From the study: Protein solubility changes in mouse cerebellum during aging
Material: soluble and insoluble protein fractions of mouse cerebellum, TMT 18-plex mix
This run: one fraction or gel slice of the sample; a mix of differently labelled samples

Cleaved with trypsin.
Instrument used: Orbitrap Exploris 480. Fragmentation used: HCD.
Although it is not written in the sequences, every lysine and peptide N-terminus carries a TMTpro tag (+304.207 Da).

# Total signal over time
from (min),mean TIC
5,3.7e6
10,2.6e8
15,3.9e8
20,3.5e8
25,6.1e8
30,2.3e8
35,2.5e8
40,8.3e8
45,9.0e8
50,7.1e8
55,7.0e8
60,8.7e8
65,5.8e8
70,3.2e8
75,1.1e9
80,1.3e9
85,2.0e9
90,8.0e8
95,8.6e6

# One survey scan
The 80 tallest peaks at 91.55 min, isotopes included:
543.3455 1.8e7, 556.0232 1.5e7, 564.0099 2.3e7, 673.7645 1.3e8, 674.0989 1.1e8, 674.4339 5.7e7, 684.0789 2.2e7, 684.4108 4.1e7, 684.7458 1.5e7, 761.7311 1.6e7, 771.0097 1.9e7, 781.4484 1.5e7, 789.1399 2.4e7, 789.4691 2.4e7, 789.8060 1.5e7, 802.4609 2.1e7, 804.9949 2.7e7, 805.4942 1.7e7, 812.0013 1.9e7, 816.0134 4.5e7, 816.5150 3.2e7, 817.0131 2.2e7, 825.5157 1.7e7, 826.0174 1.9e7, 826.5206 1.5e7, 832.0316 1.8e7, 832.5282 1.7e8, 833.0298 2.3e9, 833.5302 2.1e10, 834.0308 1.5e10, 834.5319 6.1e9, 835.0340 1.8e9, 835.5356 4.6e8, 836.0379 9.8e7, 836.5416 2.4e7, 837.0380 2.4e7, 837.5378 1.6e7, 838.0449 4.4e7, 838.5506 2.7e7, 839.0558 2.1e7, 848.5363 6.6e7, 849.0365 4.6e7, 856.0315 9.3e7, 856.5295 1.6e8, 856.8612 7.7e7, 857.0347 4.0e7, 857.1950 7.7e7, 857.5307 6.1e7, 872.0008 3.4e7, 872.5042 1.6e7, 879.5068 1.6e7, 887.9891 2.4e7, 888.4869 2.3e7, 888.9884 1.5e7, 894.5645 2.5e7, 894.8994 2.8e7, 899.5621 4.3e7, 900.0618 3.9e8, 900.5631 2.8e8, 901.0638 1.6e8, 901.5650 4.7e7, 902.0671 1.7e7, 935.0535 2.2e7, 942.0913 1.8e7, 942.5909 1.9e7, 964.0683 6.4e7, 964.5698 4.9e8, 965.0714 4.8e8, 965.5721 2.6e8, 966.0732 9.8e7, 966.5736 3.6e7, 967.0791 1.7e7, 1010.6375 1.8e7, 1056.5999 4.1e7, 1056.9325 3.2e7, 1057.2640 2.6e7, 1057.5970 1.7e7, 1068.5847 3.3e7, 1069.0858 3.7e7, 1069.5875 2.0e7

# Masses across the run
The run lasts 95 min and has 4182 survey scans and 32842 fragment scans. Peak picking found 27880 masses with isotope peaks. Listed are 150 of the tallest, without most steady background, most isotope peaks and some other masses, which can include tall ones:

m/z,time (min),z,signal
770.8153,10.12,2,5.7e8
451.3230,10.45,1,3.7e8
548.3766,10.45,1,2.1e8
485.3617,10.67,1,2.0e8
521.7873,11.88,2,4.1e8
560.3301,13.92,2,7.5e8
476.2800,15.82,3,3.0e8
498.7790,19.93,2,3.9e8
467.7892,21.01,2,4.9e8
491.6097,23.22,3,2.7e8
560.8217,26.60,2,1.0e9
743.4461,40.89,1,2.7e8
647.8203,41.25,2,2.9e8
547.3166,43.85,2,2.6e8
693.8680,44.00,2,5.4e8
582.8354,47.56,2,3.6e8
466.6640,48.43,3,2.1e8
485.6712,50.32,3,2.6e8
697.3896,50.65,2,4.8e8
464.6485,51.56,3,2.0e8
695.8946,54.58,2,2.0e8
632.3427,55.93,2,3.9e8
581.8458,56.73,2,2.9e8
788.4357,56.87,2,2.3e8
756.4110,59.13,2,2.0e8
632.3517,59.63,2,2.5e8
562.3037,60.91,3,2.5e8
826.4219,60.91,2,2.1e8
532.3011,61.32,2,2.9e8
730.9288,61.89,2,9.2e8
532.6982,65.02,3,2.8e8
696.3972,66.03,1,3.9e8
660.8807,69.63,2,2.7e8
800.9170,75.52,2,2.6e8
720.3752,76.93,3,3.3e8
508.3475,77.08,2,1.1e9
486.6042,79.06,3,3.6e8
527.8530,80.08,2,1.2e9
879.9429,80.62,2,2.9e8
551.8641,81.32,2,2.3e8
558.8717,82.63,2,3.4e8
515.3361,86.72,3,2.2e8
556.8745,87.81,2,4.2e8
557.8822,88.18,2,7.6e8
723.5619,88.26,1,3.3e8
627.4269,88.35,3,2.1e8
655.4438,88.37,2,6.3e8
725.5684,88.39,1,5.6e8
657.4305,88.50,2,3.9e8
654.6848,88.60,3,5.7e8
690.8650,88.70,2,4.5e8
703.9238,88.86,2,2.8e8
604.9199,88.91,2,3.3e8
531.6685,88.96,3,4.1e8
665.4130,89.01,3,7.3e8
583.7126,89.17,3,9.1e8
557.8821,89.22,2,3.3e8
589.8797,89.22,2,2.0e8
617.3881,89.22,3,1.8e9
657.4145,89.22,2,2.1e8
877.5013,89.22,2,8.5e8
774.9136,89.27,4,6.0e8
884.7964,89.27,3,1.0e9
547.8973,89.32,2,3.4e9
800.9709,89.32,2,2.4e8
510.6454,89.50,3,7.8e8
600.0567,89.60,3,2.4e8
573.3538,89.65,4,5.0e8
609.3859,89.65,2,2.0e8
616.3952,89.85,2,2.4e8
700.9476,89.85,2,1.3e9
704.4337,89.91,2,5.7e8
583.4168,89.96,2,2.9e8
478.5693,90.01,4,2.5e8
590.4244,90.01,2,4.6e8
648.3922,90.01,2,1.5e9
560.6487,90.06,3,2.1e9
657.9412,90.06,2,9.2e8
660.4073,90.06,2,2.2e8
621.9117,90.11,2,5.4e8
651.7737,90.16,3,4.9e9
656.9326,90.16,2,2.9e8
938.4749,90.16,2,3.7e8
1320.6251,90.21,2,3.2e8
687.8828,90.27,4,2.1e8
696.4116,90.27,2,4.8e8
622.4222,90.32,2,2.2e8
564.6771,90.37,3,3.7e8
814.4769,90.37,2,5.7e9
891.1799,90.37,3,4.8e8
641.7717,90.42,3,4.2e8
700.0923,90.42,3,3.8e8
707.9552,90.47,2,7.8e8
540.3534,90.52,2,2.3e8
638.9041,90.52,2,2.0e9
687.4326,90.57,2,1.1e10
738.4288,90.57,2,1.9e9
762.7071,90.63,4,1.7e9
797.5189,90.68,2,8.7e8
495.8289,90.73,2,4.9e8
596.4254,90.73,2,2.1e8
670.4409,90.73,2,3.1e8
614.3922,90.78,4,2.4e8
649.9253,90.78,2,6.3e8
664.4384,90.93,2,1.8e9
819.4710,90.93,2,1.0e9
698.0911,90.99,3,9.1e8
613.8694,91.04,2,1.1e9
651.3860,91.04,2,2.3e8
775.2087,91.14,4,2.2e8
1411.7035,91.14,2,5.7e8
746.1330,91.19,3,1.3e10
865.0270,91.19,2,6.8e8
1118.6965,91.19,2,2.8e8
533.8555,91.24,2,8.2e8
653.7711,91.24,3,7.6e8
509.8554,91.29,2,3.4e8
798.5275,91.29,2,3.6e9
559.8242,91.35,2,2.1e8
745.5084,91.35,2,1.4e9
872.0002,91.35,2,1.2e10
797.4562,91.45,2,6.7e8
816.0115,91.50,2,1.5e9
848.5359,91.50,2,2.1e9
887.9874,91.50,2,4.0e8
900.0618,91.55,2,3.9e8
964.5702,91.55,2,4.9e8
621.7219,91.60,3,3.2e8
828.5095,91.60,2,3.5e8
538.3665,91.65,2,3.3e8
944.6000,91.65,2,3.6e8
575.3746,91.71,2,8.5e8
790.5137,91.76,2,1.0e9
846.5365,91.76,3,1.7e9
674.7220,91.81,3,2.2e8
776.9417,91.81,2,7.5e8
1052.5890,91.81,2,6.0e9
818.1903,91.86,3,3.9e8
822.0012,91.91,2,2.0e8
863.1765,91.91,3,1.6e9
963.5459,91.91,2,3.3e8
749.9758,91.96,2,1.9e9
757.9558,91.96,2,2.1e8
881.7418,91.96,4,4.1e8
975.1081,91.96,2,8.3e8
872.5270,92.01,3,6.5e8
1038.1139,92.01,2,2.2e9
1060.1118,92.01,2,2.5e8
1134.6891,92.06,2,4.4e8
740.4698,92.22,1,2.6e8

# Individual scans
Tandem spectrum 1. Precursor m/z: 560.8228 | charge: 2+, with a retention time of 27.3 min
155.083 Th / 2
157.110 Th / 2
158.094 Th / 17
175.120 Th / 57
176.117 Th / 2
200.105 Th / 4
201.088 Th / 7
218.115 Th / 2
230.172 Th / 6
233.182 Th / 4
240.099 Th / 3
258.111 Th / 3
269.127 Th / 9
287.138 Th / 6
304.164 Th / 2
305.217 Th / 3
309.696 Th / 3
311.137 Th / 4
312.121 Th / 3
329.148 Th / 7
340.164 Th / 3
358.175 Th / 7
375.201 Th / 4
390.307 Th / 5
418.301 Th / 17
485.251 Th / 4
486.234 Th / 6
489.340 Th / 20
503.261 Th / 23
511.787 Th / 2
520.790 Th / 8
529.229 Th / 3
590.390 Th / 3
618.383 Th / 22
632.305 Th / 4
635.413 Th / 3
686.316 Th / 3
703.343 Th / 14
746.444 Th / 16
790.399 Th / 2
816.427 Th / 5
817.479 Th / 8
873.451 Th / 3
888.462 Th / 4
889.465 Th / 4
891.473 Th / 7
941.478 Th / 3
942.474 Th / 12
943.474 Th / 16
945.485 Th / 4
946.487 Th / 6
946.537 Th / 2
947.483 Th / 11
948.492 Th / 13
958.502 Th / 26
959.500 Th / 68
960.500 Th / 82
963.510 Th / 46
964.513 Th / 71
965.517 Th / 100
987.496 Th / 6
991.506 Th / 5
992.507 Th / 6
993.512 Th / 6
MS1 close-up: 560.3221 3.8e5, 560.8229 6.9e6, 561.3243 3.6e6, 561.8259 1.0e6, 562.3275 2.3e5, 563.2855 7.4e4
Rank 1: LAEQAER [99%]
Source protein: 14-3-3 protein epsilon (Ywhae, P62259) (or a close relative)
Annotated peaks:
mz,ion
157.110,y1-18
158.094,y1-17
175.120,y1
287.138,y2-17
304.164,y2
305.217,cleaved tag
311.137,internal AEQ-18
329.148,internal AEQ
358.175,y3-17
375.201,y3
390.307,a1
418.301,b1
485.251,y4-18
486.234,y4-17
489.340,b2
503.261,y4
590.390,a3
618.383,b3
632.305,y5
686.316,y6-17
703.343,y6
746.444,b4
817.479,b5

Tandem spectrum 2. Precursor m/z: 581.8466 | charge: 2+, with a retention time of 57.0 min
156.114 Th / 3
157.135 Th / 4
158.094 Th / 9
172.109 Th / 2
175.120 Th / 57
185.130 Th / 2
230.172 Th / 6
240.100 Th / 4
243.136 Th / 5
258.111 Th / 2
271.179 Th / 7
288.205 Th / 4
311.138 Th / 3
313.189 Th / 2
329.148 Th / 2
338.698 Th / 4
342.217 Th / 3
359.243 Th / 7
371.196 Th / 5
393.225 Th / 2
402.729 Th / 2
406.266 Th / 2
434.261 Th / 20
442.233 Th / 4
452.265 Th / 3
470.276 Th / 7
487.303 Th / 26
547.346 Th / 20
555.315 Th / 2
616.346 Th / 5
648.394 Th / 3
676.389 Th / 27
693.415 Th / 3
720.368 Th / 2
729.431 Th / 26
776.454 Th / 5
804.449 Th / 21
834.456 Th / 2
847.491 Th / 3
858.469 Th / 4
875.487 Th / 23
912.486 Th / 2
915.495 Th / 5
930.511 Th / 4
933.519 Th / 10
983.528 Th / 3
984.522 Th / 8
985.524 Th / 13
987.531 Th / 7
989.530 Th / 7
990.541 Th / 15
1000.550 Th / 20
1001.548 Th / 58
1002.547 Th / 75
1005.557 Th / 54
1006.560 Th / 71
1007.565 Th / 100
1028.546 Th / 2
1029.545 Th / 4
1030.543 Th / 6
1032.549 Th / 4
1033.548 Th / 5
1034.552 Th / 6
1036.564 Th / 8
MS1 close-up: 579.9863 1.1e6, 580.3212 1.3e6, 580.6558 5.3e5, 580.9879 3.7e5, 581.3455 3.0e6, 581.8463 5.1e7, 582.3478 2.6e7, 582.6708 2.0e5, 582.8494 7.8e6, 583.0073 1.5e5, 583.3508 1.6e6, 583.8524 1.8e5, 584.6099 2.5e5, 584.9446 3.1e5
Rank 1: ELEQALR [70%] / ELEQAIR [25%]
Leucine and isoleucine cannot be told apart here.
Source protein: Rootletin (Crocc, Q8CJ40) (or a close relative)
Annotated peaks (best match):
mz,ion
158.094,y1-17
175.120,y1
271.179,y2-17
288.205,y2
311.138,internal EQA-18
313.189,internal QAL
329.148,internal EQA
342.217,y3-17
359.243,y3
371.196,internal LEQ
406.266,a1
434.261,b1
442.233,internal LEQA
470.276,y4-17
487.303,y4
547.346,b2
616.346,y5
648.394,a3
676.389,b3
729.431,y6
776.454,a4
804.449,b4
847.491,a5
875.487,b5

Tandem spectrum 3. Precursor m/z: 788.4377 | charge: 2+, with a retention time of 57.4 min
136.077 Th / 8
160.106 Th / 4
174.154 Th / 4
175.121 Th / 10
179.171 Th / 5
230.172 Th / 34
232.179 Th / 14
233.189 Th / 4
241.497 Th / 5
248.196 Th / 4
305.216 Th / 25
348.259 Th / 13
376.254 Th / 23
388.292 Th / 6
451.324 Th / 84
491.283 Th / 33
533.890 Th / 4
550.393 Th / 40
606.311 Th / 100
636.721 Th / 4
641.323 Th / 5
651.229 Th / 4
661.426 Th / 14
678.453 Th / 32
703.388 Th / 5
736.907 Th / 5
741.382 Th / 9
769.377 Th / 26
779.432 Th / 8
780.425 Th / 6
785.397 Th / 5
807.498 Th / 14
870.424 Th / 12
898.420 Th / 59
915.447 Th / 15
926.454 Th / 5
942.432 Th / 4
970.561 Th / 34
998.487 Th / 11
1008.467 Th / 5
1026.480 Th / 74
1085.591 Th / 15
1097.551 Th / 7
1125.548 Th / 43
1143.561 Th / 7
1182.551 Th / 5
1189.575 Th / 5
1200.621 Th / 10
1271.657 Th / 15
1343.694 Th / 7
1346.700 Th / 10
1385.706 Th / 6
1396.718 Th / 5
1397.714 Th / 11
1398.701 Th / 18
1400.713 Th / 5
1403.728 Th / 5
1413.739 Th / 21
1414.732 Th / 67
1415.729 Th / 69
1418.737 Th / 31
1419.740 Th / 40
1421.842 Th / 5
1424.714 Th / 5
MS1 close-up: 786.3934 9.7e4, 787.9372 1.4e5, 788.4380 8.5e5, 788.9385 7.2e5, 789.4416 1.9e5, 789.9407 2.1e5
Rank 1: ADDYEQVK [99%]
Source protein: V-type proton ATPase subunit d 1 (Atp6v0d1, P51863)
Annotated peaks:
mz,ion
136.077,immonium Y
305.216,cleaved tag
348.259,a1
376.254,b1
451.324,y1
491.283,b2
550.393,y2
606.311,b3
661.426,y3-17
678.453,y3
741.382,a4
769.377,b4
779.432,p-18^2
807.498,y4
870.424,a5
898.420,b5
970.561,y5
998.487,a6
1008.467,b6-18
1026.480,b6
1085.591,y6
1097.551,a7
1125.548,b7
1200.621,y7

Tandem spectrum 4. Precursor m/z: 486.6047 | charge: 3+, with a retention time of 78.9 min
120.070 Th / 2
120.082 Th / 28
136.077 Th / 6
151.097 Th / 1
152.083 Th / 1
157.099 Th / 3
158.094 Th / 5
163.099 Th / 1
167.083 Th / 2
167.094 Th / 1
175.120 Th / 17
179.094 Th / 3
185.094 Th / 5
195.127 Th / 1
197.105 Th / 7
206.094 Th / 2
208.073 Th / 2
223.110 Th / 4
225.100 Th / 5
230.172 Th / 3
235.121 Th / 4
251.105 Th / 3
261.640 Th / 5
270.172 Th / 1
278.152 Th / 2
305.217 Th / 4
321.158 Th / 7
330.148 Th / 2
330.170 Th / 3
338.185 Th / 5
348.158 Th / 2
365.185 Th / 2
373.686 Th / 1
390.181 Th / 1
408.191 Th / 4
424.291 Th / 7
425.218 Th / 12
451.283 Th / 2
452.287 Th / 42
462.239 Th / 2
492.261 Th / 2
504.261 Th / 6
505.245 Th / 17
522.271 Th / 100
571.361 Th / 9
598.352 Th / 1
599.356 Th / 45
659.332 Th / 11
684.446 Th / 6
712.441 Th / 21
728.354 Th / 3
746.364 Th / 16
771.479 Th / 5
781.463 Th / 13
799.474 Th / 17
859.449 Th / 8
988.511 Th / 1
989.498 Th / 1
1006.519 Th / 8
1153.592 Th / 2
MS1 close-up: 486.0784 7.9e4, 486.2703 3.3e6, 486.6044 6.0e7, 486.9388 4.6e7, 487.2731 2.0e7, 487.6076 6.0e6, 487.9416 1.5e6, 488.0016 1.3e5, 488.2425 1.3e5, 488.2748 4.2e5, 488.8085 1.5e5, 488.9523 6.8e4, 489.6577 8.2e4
Rank 1: FFLSHPSYR [99%]
Source protein: Dynamin-1 (Dnm1, P39053)
Annotated peaks:
mz,ion
120.082,immonium F
136.077,immonium Y
157.099,internal PS-28
158.094,y1-17
167.083,internal PS-18
175.120,y1
185.094,internal PS
197.105,internal SH-28
223.110,internal SY-28
225.100,internal SH
235.121,internal HP
251.105,internal SY
261.640,y4^2
305.217,cleaved tag
321.158,y2-17
330.148,internal PSY-18
330.170,y5^2
338.185,y2
348.158,internal PSY
373.686,y6^2
408.191,y3-17
424.291,a1
425.218,y3
452.287,b1
504.261,y4-18
505.245,y4-17
522.271,y4
571.361,a2
599.356,b2
659.332,y5
684.446,a3
712.441,b3
728.354,y6-18
746.364,y6
771.479,a4
781.463,b4-18
799.474,b4
859.449,y7
988.511,y8-18
989.498,y8-17
1006.519,y8

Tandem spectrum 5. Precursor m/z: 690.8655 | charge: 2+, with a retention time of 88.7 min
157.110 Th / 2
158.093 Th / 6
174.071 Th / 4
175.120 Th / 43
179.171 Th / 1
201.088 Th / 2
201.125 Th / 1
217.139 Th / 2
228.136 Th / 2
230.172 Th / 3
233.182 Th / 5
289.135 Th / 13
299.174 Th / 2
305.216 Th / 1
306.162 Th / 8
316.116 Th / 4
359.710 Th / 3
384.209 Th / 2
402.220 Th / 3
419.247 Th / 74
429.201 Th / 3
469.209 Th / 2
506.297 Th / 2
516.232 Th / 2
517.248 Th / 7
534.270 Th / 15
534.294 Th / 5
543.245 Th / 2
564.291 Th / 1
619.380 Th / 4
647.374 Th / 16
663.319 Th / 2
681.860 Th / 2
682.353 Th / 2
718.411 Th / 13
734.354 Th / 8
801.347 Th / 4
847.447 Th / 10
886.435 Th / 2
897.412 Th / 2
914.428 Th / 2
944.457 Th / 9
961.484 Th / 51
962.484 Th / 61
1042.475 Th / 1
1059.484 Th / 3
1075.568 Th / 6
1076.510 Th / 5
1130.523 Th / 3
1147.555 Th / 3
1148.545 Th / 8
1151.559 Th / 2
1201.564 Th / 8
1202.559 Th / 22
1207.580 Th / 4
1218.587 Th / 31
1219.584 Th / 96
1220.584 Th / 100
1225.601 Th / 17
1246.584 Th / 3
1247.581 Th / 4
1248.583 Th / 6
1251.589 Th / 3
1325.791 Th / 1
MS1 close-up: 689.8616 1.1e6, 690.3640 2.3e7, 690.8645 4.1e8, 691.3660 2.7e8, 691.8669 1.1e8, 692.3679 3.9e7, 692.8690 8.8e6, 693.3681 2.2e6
Rank 1: DNLAEDIMR [99%]
Source protein: Vimentin (Vim, P20152)
Annotated peaks:
mz,ion
157.110,y1-18
158.093,y1-17
175.120,y1
201.088,internal AE
228.136,internal NL
289.135,y2-17
299.174,internal NLA
305.216,cleaved tag
306.162,y2
316.116,internal AED
402.220,y3-17
419.247,y3
429.201,internal LAED
506.297,a2
517.248,y4-17
534.270,y4
619.380,a3
647.374,b3
663.319,y5
681.860,p-18^2
682.353,p-17^2
718.411,b4
734.354,y6
961.484,y8
962.484,b6
1075.568,b7

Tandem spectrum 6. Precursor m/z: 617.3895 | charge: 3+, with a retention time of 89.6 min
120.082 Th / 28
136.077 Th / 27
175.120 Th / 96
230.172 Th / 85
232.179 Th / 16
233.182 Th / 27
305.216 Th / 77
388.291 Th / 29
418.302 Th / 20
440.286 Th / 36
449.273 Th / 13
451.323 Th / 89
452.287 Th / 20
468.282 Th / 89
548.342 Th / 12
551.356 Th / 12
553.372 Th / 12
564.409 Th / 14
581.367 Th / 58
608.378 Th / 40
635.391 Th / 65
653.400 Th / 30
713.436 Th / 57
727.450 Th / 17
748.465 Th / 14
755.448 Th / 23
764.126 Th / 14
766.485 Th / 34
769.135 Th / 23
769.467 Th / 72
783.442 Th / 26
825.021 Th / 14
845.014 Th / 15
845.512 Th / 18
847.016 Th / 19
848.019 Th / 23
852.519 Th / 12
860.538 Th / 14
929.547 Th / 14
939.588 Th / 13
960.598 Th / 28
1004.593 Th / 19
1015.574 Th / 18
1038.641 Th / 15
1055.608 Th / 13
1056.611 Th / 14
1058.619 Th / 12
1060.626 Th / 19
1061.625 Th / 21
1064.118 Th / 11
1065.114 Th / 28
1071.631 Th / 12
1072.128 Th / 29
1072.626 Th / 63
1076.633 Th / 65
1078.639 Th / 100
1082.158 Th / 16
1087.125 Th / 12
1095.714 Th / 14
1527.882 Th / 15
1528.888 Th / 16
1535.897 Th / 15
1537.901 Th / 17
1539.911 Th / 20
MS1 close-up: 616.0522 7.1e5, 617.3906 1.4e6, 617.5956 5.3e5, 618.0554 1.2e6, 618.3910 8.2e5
Rank 1: FVGFPDKK [90%]
Source protein: Hyaluronan and proteoglycan link protein 1 (Hapln1, Q9QUP5)
Annotated peaks:
mz,ion
120.082,immonium F
305.216,cleaved tag
451.323,y1
452.287,b1
551.356,b2
608.378,b3
727.450,a4
755.448,b4
1095.714,y4

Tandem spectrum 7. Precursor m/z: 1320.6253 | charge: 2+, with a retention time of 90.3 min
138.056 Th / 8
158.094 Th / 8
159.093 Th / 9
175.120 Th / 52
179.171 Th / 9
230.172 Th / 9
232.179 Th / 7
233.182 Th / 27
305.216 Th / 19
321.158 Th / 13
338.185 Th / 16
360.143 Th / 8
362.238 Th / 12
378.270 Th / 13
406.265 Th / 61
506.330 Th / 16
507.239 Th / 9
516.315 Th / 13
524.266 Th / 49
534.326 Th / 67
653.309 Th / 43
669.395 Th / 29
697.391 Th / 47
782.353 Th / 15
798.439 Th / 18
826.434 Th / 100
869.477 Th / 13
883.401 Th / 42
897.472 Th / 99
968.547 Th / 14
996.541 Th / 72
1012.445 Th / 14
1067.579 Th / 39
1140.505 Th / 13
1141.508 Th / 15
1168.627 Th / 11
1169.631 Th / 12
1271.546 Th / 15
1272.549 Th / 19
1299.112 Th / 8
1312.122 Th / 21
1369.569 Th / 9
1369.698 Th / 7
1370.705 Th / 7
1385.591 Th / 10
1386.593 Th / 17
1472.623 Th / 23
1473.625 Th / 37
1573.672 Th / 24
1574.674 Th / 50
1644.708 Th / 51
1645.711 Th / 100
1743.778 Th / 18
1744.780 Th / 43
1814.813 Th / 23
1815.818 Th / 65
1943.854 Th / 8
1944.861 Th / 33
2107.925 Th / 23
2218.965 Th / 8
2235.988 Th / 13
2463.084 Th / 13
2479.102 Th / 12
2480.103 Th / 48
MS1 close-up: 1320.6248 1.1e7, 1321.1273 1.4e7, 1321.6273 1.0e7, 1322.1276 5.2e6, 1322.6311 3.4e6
Rank 1: TQYEAVATSNMQETEEWYR [99%]
Source protein: Glial fibrillary acidic protein (Gfap, P03995)
Annotated peaks:
mz,ion
158.094,y1-17
159.093,immonium W
175.120,y1
305.216,cleaved tag
321.158,y2-17
338.185,y2
360.143,internal ETE
378.270,a1
406.265,b1
506.330,a2
507.239,y3-17
516.315,b2-18
524.266,y3
534.326,b2
653.309,y4
669.395,a3
697.391,b3
782.353,y5
798.439,a4
826.434,b4
869.477,a5
883.401,y6
897.472,b5
968.547,a6
996.541,b6
1012.445,y7
1067.579,b7
1140.505,y8
1141.508,y8 13C
1168.627,b8
1169.631,b8 13C
1271.546,y9
1272.549,y9 13C
1312.122,p-17^2
1369.698,b10
1370.705,b10 13C
1385.591,y10
1386.593,y10 13C
1472.623,y11
1473.625,y11 13C
1573.672,y12
1644.708,y13
1645.711,y13 13C
1743.778,y14
1814.813,y15
1943.854,y16

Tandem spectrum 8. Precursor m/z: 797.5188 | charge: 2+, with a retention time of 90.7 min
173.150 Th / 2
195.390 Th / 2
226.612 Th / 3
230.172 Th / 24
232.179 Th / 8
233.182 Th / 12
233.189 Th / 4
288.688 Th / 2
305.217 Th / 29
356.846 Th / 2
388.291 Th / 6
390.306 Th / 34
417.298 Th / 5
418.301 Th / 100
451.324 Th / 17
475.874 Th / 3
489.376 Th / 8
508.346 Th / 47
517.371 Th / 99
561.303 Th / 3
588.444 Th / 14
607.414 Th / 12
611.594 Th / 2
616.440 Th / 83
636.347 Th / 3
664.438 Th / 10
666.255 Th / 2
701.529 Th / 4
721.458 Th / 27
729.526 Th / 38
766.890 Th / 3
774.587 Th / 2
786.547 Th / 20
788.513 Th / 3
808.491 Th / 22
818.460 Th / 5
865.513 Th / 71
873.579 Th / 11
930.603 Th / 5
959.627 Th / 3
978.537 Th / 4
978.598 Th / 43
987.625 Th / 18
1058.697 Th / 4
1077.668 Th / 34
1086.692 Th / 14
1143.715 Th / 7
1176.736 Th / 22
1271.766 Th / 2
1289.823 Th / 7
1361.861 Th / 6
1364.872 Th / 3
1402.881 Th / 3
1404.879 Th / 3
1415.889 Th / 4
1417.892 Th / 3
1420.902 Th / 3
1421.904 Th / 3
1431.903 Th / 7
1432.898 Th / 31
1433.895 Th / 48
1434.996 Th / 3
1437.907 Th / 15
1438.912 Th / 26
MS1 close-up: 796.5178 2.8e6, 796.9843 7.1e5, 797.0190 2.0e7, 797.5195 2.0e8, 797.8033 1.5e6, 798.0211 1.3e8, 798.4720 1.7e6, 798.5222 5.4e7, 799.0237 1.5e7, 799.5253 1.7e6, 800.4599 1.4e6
Rank 1: LVVLGSGGVGK [60%] / LVVIGSGGVGK [40%]
Leucine and isoleucine cannot be told apart here.
Source protein: Ras-related protein Rap-1b (Rap1b, Q99JI6) (or a close relative)
Annotated peaks (best match):
mz,ion
305.217,cleaved tag
390.306,a1
418.301,b1
451.324,y1
489.376,a2
508.346,y2
517.371,b2
588.444,a3
607.414,y3
616.440,b3
664.438,y4
701.529,a4
721.458,y5
729.526,b4
786.547,b5
788.513,p-18^2
808.491,y6
865.513,y7
873.579,b6
930.603,b7
959.627,a8
978.598,y8
987.625,b8
1058.697,a9
1077.668,y9
1086.692,b9
1143.715,b10
1176.736,y10

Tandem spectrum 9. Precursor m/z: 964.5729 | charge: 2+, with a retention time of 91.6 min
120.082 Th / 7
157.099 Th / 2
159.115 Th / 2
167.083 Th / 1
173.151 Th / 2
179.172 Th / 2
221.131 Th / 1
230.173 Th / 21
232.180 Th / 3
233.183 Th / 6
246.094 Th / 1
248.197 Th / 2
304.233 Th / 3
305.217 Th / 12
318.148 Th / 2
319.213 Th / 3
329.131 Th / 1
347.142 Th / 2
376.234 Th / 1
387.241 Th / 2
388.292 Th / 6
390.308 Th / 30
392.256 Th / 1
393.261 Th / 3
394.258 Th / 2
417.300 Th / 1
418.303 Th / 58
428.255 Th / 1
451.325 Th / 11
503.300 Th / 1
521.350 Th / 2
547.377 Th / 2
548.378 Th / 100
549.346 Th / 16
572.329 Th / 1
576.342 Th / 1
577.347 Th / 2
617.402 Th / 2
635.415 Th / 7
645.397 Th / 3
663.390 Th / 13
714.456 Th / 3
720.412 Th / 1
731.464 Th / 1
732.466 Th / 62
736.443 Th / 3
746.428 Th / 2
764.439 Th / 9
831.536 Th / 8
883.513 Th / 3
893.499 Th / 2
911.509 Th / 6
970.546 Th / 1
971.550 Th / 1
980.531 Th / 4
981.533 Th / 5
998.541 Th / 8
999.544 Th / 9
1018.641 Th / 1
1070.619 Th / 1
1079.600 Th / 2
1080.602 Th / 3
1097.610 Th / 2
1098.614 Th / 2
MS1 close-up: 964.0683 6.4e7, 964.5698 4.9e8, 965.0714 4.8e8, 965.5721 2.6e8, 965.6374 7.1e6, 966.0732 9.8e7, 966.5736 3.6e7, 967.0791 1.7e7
Rank 1: IMNTFSVVPSPK [99%]
Source protein: Tubulin beta-4A chain (Tubb4a, Q9D6F9) (or a close relative)
Annotated peaks:
mz,ion
120.082,immonium F
246.094,internal MN
305.217,cleaved tag
329.131,internal MNT-18
347.142,internal MNT
390.308,a1
418.303,b1
451.325,y1
521.350,a2
548.378,y2
549.346,b2
617.402,y3-18
635.415,y3
663.390,b3
714.456,y4-18
732.466,y4
736.443,a4
746.428,b4-18
764.439,b4
831.536,y5
883.513,a5
893.499,b5-18
911.509,b5
970.546,a6
971.550,a6 13C
980.531,b6-18
981.533,b6-18 13C
998.541,b6
999.544,b6 13C
1079.600,b7-18
1080.602,b7-18 13C
1097.610,b7
1098.614,b7 13C

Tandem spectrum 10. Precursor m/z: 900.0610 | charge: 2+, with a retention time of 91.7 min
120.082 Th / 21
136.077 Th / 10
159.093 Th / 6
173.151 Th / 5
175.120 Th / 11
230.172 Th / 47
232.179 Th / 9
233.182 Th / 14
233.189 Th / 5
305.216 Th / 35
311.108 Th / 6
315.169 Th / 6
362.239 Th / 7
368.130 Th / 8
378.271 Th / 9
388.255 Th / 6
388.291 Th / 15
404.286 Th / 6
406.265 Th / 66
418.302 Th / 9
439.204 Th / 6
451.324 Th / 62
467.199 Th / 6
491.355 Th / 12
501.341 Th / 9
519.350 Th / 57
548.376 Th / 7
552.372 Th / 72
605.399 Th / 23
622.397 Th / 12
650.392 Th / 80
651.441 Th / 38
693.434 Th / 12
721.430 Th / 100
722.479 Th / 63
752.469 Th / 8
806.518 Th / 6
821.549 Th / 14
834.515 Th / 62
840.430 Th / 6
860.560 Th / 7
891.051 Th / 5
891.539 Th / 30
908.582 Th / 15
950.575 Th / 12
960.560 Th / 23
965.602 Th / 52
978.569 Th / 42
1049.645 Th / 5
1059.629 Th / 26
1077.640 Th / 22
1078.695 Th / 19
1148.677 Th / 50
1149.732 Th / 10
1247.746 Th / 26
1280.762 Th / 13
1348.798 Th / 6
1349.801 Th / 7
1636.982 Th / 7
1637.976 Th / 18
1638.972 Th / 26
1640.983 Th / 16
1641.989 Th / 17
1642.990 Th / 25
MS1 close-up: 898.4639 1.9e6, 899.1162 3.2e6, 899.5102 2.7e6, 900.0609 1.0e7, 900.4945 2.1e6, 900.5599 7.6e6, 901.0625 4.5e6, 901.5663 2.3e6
Rank 1: TLMALGSVAVTK [99%]
Source protein: Transgelin-3 (Tagln3, Q9R1Q8)
Annotated peaks:
mz,ion
305.216,cleaved tag
315.169,internal GSVA
378.271,a1
406.265,b1
451.324,y1
491.355,a2
501.341,b2-18
519.350,b2
552.372,y2
622.397,a3
650.392,b3
651.441,y3
693.434,a4
721.430,b4
722.479,y4
806.518,a5
821.549,y5
834.515,b5
891.051,p-18^2
891.539,b6
908.582,y6
950.575,a7
960.560,b7-18
965.602,y7
978.569,b7
1049.645,a8
1059.629,b8-18
1077.640,b8
1078.695,y8
1148.677,b9
1149.732,y9
1247.746,b10
1280.762,y10
1348.798,b11
1349.801,b11 13C

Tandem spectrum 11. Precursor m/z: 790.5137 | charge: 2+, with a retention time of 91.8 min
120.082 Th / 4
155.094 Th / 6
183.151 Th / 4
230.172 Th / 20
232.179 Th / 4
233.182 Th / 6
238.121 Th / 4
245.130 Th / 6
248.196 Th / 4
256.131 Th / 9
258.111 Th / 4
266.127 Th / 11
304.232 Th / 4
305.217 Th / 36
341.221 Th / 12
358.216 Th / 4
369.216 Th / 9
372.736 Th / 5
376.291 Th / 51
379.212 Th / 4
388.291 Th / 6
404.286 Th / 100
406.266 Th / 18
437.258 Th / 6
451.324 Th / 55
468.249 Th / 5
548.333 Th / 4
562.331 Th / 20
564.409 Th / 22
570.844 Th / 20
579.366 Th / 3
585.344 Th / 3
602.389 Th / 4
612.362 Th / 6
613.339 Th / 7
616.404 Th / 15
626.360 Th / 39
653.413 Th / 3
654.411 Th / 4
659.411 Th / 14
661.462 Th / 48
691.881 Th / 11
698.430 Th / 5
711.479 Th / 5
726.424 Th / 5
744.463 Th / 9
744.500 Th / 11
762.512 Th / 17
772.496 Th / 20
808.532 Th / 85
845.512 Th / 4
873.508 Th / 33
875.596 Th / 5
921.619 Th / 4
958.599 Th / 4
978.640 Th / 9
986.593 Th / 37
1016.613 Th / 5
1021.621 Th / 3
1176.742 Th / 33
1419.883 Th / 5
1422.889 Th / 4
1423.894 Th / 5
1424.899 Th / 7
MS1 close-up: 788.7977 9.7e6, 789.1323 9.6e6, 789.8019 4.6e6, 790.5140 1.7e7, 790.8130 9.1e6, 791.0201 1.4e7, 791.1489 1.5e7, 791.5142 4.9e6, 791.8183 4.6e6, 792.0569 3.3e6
Rank 1: VPTGLPFIK [99%]
Source protein: Protein-S-isoprenylcysteine O-methyltransferase (Icmt, Q9EQK7)
Annotated peaks:
mz,ion
120.082,immonium F
238.121,internal PTG-18
245.130,internal PF
256.131,internal PTG
305.217,cleaved tag
358.216,internal LPF
369.216,internal PTGL
376.291,a1
404.286,b1
451.324,y1
564.409,y2
602.389,b3
613.339,internal PTGLPF
659.411,b4
711.479,y3
744.500,a5
772.496,b5
808.532,y4
921.619,y5
978.640,y6
1016.613,b7
1176.742,y8

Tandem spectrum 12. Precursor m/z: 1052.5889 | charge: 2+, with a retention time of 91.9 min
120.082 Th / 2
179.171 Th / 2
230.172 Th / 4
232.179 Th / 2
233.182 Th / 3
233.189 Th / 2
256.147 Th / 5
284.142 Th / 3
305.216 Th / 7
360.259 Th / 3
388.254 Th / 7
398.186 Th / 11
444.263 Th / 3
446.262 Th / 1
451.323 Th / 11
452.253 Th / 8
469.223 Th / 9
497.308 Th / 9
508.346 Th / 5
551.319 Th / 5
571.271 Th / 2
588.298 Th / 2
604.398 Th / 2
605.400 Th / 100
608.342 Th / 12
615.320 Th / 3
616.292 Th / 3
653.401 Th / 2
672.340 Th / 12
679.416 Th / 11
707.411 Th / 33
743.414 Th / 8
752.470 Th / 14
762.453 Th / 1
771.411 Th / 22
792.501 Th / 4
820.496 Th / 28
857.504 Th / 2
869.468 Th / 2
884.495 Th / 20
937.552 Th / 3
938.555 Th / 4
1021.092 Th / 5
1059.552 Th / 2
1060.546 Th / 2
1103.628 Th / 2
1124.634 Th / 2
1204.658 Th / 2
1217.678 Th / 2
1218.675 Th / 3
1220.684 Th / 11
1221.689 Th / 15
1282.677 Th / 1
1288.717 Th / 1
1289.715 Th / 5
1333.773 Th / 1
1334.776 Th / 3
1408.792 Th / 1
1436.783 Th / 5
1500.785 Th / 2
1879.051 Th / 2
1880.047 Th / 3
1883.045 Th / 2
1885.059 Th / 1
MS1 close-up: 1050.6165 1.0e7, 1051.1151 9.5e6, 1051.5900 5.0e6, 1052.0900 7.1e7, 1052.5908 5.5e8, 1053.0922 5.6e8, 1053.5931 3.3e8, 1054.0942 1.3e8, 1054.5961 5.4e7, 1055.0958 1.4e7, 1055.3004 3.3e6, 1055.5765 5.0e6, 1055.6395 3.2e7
Rank 1: M(ox)YGVLPWNAFPGK [99%]
Source protein: Myelin proteolipid protein (Plp1, P60202)
Annotated peaks:
mz,ion
120.082,immonium F
256.147,internal PW-28
284.142,internal PW
305.216,cleaved tag
398.186,internal PWN
451.323,y1
452.253,b1
469.223,internal PWNA
508.346,y2
551.319,b2-64
605.400,y3
608.342,b3-64
615.320,b2
616.292,internal PWNAF
672.340,b3
707.411,b4-64
743.414,a4
752.470,y4
771.411,b4
820.496,b5-64
884.495,b5
937.552,y6
938.555,y6 13C
1103.628,b7-64
1217.678,b8-64
1218.675,b8-64 13C
1220.684,y8
1221.689,y8 13C
1288.717,b9-64
1333.773,y9

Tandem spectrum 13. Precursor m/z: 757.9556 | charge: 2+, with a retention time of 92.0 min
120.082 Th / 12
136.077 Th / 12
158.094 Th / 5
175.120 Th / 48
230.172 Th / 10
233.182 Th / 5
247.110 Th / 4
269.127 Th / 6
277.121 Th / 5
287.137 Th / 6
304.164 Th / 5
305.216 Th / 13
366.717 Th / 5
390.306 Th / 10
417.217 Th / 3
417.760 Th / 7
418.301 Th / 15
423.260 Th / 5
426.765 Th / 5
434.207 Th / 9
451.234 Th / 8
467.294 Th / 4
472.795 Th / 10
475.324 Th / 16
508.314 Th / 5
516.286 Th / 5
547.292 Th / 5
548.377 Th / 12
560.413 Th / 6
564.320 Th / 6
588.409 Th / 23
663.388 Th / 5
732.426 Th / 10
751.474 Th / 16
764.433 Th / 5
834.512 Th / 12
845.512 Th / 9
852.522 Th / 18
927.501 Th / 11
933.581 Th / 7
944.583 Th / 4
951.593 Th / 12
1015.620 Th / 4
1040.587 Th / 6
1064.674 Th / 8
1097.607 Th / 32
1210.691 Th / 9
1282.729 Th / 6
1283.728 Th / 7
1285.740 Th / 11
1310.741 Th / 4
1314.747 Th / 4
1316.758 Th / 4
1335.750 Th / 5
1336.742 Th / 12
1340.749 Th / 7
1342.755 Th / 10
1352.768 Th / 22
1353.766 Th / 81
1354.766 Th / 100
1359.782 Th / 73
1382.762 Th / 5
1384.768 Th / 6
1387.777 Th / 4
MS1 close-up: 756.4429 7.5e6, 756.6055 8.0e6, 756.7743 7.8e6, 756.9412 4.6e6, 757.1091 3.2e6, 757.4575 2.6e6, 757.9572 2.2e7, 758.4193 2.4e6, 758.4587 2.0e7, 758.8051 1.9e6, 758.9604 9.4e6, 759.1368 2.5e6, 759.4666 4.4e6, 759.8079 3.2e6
Rank 1: LGIYTVLFER [99%]
Source protein: Mitochondrial 2-oxoglutarate/malate carrier protein (Slc25a11, Q9CR62)
Annotated peaks:
mz,ion
120.082,immonium F
136.077,immonium Y
158.094,y1-17
175.120,y1
287.137,y2-17
304.164,y2
305.216,cleaved tag
390.306,a1
418.301,b1
434.207,y3-17
451.234,y3
475.324,b2
547.292,y4-17
560.413,a3
564.320,y4
588.409,b3
663.388,y5
751.474,b4
764.433,y6
834.512,b5-18
852.522,b5
927.501,y7
933.581,b6-18
951.593,b6
1040.587,y8
1064.674,b7
1097.607,y9

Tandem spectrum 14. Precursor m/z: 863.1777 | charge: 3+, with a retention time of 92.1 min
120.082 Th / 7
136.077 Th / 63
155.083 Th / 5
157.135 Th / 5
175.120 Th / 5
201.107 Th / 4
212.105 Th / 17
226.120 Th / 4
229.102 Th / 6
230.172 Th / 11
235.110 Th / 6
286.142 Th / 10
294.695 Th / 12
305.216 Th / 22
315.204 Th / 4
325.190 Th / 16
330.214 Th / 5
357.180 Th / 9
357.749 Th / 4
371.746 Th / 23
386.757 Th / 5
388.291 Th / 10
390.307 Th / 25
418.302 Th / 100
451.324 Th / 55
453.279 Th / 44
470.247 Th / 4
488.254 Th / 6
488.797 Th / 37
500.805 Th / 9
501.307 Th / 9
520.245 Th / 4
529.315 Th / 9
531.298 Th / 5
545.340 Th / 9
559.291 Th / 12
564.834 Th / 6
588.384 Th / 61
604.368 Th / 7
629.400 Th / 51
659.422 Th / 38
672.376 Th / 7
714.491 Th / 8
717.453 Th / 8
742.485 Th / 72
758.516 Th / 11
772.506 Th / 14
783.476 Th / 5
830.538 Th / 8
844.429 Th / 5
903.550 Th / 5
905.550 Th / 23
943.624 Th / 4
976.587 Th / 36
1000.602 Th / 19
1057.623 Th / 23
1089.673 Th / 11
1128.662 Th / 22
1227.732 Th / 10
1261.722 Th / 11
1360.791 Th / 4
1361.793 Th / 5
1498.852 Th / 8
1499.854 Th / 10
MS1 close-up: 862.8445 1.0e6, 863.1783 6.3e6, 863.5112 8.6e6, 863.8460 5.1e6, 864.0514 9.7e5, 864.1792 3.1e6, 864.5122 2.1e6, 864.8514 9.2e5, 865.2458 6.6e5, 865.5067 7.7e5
Rank 1: IPNIYAIGDVVAGPMLAHK [99%]
Source protein: Dihydrolipoyl dehydrogenase, mitochondrial (Dld, O08749)
Annotated peaks:
mz,ion
136.077,immonium Y
155.083,internal GP
201.107,internal PM-28
212.105,internal PN
226.120,internal AGP
229.102,internal PM
235.110,internal YA
286.142,internal IGD
294.695,y2^2
305.216,cleaved tag
325.190,internal PNI
330.214,y3^2
357.180,internal AIGD
386.757,y4^2
390.307,a1
418.302,b1
451.324,y1
488.254,internal PNIY
500.805,y6^2
501.307,y6^2 13C
529.315,y7^2
559.291,internal PNIYA
564.834,y8^2
588.384,y2
629.400,b3
659.422,y3
672.376,internal PNIYAI
714.491,a4
742.485,b4
772.506,y4
903.550,y5
905.550,b5
976.587,b6
1000.602,y6
1057.623,y7
1089.673,b7
1128.662,y8
1227.732,y9
1261.722,b9
1360.791,b10
1361.793,b10 13C
1498.852,y12
1499.854,y12 13C

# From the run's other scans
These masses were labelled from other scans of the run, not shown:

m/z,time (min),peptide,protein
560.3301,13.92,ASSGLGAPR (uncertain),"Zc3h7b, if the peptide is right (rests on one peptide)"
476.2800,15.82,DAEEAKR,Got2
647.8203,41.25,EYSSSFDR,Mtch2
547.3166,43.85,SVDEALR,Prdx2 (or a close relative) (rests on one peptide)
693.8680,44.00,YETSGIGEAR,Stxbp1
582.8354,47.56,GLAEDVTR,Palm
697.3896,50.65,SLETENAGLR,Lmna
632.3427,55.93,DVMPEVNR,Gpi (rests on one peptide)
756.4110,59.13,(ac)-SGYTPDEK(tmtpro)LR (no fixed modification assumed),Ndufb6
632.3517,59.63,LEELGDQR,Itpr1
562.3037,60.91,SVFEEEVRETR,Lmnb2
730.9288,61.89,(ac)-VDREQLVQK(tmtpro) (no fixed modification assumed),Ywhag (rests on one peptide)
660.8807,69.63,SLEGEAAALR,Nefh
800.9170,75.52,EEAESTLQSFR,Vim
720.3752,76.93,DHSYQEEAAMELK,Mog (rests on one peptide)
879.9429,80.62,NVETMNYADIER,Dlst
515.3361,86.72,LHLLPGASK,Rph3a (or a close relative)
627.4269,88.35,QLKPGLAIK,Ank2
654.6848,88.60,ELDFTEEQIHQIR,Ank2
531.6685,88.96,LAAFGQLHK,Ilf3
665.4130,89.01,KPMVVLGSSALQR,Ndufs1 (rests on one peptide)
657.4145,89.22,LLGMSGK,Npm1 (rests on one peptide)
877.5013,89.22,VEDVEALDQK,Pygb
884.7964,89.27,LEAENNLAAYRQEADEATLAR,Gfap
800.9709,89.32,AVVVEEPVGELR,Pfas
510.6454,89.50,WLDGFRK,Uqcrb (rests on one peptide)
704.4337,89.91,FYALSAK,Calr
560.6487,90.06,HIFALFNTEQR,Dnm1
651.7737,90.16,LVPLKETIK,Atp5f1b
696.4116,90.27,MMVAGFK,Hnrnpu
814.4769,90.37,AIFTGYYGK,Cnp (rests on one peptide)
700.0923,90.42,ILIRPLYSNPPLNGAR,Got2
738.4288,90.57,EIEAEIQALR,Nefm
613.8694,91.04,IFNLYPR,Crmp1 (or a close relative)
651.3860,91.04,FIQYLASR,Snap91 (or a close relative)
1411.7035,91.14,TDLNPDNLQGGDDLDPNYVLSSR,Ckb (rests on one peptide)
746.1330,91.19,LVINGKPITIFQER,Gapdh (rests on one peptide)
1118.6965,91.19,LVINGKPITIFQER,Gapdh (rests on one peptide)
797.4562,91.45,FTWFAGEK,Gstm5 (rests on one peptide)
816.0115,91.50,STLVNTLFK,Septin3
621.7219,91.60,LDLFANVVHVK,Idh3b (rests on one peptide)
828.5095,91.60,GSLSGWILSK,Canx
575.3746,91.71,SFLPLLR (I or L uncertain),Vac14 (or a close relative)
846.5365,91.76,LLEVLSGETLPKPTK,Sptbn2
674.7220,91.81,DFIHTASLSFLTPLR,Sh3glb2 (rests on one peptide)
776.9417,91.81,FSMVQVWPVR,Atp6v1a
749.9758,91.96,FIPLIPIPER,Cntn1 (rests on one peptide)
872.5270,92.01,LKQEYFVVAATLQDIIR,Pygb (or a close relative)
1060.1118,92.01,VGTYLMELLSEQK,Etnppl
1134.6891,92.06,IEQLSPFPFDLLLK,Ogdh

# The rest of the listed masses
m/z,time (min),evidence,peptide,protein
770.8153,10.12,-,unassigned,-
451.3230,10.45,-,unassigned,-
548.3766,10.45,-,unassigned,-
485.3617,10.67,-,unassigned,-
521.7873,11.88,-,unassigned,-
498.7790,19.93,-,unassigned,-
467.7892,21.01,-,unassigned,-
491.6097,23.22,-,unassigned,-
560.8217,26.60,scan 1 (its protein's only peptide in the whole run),LAEQAER,Ywhae (or a close relative) (rests on one peptide)
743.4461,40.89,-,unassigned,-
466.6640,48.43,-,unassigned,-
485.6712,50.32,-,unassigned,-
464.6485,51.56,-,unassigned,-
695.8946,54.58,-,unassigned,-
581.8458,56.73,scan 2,ELEQALR (I or L uncertain),Crocc (or a close relative)
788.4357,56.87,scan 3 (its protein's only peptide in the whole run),ADDYEQVK,Atp6v0d1 (rests on one peptide)
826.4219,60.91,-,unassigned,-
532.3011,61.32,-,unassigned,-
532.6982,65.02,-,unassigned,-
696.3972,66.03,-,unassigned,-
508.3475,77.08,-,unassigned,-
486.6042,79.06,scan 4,FFLSHPSYR,Dnm1
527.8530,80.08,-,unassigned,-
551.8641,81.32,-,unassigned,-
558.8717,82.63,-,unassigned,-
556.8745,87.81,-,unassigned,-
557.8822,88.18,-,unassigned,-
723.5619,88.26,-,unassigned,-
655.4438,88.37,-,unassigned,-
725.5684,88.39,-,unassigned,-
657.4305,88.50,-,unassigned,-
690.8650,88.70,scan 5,DNLAEDIMR,Vim
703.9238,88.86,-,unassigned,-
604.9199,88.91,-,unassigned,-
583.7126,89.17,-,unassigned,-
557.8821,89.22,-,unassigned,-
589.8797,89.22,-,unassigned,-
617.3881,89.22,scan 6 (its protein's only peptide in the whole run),FVGFPDKK,Hapln1 (rests on one peptide)
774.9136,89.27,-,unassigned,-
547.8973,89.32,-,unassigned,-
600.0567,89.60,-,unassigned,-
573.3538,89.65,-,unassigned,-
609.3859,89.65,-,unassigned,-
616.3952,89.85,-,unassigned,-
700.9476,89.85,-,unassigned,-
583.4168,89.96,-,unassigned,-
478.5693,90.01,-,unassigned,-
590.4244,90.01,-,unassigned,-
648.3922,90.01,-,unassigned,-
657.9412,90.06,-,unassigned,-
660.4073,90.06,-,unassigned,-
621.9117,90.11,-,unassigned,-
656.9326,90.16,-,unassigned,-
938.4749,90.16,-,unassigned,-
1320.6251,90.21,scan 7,TQYEAVATSNMQETEEWYR,Gfap
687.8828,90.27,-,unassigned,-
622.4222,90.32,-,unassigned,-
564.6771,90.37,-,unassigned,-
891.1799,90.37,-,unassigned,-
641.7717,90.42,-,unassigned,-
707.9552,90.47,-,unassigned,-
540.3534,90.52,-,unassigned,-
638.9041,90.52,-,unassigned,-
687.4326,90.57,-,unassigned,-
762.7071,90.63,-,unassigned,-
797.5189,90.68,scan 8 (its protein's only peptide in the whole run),LVVLGSGGVGK (I or L uncertain),Rap1b (or a close relative) (rests on one peptide)
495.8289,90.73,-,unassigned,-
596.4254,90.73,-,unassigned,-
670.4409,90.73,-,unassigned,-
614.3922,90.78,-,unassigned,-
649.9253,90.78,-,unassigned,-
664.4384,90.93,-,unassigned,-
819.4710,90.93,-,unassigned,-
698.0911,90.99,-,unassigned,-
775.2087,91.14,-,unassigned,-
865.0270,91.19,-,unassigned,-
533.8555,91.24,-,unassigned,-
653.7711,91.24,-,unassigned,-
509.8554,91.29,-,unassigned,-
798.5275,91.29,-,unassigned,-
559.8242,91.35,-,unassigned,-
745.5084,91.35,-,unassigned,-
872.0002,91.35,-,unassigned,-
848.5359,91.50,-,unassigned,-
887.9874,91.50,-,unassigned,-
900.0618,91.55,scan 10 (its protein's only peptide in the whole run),TLMALGSVAVTK,Tagln3 (rests on one peptide)
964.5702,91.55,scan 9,IMNTFSVVPSPK,Tubb4a (or a close relative)
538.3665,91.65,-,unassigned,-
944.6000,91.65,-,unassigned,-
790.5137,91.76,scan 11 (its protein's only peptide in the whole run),VPTGLPFIK,Icmt (rests on one peptide)
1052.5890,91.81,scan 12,M(ox)YGVLPWNAFPGK,Plp1
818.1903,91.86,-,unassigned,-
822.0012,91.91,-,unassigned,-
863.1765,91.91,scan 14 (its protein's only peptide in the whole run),IPNIYAIGDVVAGPMLAHK,Dld (rests on one peptide)
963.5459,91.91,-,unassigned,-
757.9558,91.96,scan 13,LGIYTVLFER,Slc25a11
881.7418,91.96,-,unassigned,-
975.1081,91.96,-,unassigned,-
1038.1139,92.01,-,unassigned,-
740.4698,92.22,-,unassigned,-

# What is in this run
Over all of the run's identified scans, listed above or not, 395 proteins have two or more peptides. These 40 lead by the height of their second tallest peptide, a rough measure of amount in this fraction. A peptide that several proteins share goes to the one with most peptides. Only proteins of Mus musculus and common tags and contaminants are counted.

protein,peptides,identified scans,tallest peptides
"Glycogen phosphorylase, brain form (Pygb, Q8CI94)",7,15,8.5e8 6.5e8 8.6e7
"Tubulin beta-4A chain (Tubb4a, Q9D6F9)",5,26,5.7e8 4.9e8 1.3e8
"Dynamin-1 (Dnm1, P39053)",6,43,2.1e9 3.6e8 6.3e6
"Glial fibrillary acidic protein (Gfap, P03995)",6,26,1.0e9 3.2e8 2.9e7
"Aspartate aminotransferase, mitochondrial (Got2, P05202)",3,7,3.8e8 3.0e8 1.0e8
"Vimentin (Vim, P20152)",5,31,4.5e8 2.6e8 4.3e7
"Ankyrin-2 (Ank2, Q8C8R3)",3,10,5.7e8 2.1e8 3.1e6
"Calreticulin (Calr, P14211)",2,7,5.7e8 1.8e8
"Spectrin beta chain (Sptbn2, Q68FG2)",9,26,1.7e9 1.4e8 9.2e7
"Electron transfer flavoprotein subunit beta (Etfb, Q9DCW4)",3,7,1.7e8 1.4e8 2.6e7
"Myosin-10 (Myh10, Q61879)",7,17,1.3e8 9.6e7 4.2e7
"Spectrin beta chain, non-erythrocytic 1 (Sptbn1, Q62261)",13,24,1.1e8 9.0e7 3.5e7
"Amphiphysin (Amph, Q7TQF7)",2,4,1.1e8 8.7e7
"Neuronal-specific septin-3 (Septin3, Q9Z1S5)",4,8,1.5e9 6.9e7 1.7e7
"3-mercaptopyruvate sulfurtransferase (Mpst, Q99J99)",3,17,8.5e7 6.6e7 0
"Heat shock cognate 71 kDa protein (Hspa8, P63017)",4,8,7.4e7 6.4e7 7.6e5
"ADP/ATP translocase 1 (Slc25a4, P48962)",4,13,5.9e8 5.9e7 2.8e6
"Band 4.1-like protein 2 (Epb41l2, O70318)",4,9,1.3e8 5.7e7 4.6e6
"U1 small nuclear ribonucleoprotein 70 kDa (Snrnp70, Q62376)",2,7,6.4e7 4.8e7
"Phosphoribosylformylglycinamidine synthase (Pfas, Q5SUR0)",2,2,2.4e8 4.8e7
"Heat shock protein HSP 90-alpha (Hsp90aa1, P07901)",5,67,1.8e9 4.7e7 2.7e7
"Tight junction protein 1 (Tjp1, P39447)",2,4,1.4e8 4.5e7
"Prelamin-A/C (Lmna, P48678)",4,27,4.8e8 4.3e7 7.8e6
"Ethanolamine-phosphate phospho-lyase (Etnppl, Q8BWU8)",3,8,2.5e8 4.0e7 2.5e6
"Huntingtin-interacting protein 1 (Hip1, Q8VD75)",3,3,6.8e7 4.0e7 1.2e6
"AP-2 complex subunit mu (Ap2m1, P84091)",2,2,9.3e7 3.6e7
"Lon protease homolog, mitochondrial (Lonp1, Q8CGK3)",3,7,8.9e7 3.3e7 1.3e6
"SRC kinase signaling inhibitor 1 (Srcin1, Q9QWI6)",4,15,3.0e7 3.0e7 3.6e6
"Heterochromatin protein 1-binding protein 3 (Hp1bp3, Q3TEA8)",3,19,5.1e7 2.9e7 2.1e5
"Lamin-B2 (Lmnb2, P21619)",5,34,2.5e8 2.8e7 1.7e7
"TOM1-like protein 2 (Tom1l2, Q5SRX1)",2,5,4.4e7 2.7e7
"Rootletin (Crocc, Q8CJ40)",4,9,2.9e8 2.6e7 4.9e6
"Flotillin-1 (Flot1, O08917)",2,6,1.7e8 2.3e7
"RNA-binding protein Raly (Raly, Q64012)",2,6,2.3e7 2.3e7
"RNA-binding protein 3 (Rbm3, O89086)",2,33,8.1e7 2.1e7
"Hemoglobin subunit alpha (Hba, P01942)",2,6,8.5e7 2.1e7
"NADH-ubiquinone oxidoreductase chain 1 (Mtnd1, P03888)",2,4,1.8e8 2.1e7
"Sodium/potassium-transporting ATPase subunit alpha-2 (Atp1a2, Q6PIE5)",5,22,1.2e8 2.0e7 7.2e6
"Microtubule-associated protein 1B (Map1b, P14873)",5,20,2.8e7 2.0e7 2.6e6
"Citrate synthase, mitochondrial (Cs, Q9CZU6)",2,4,2.7e7 2.0e7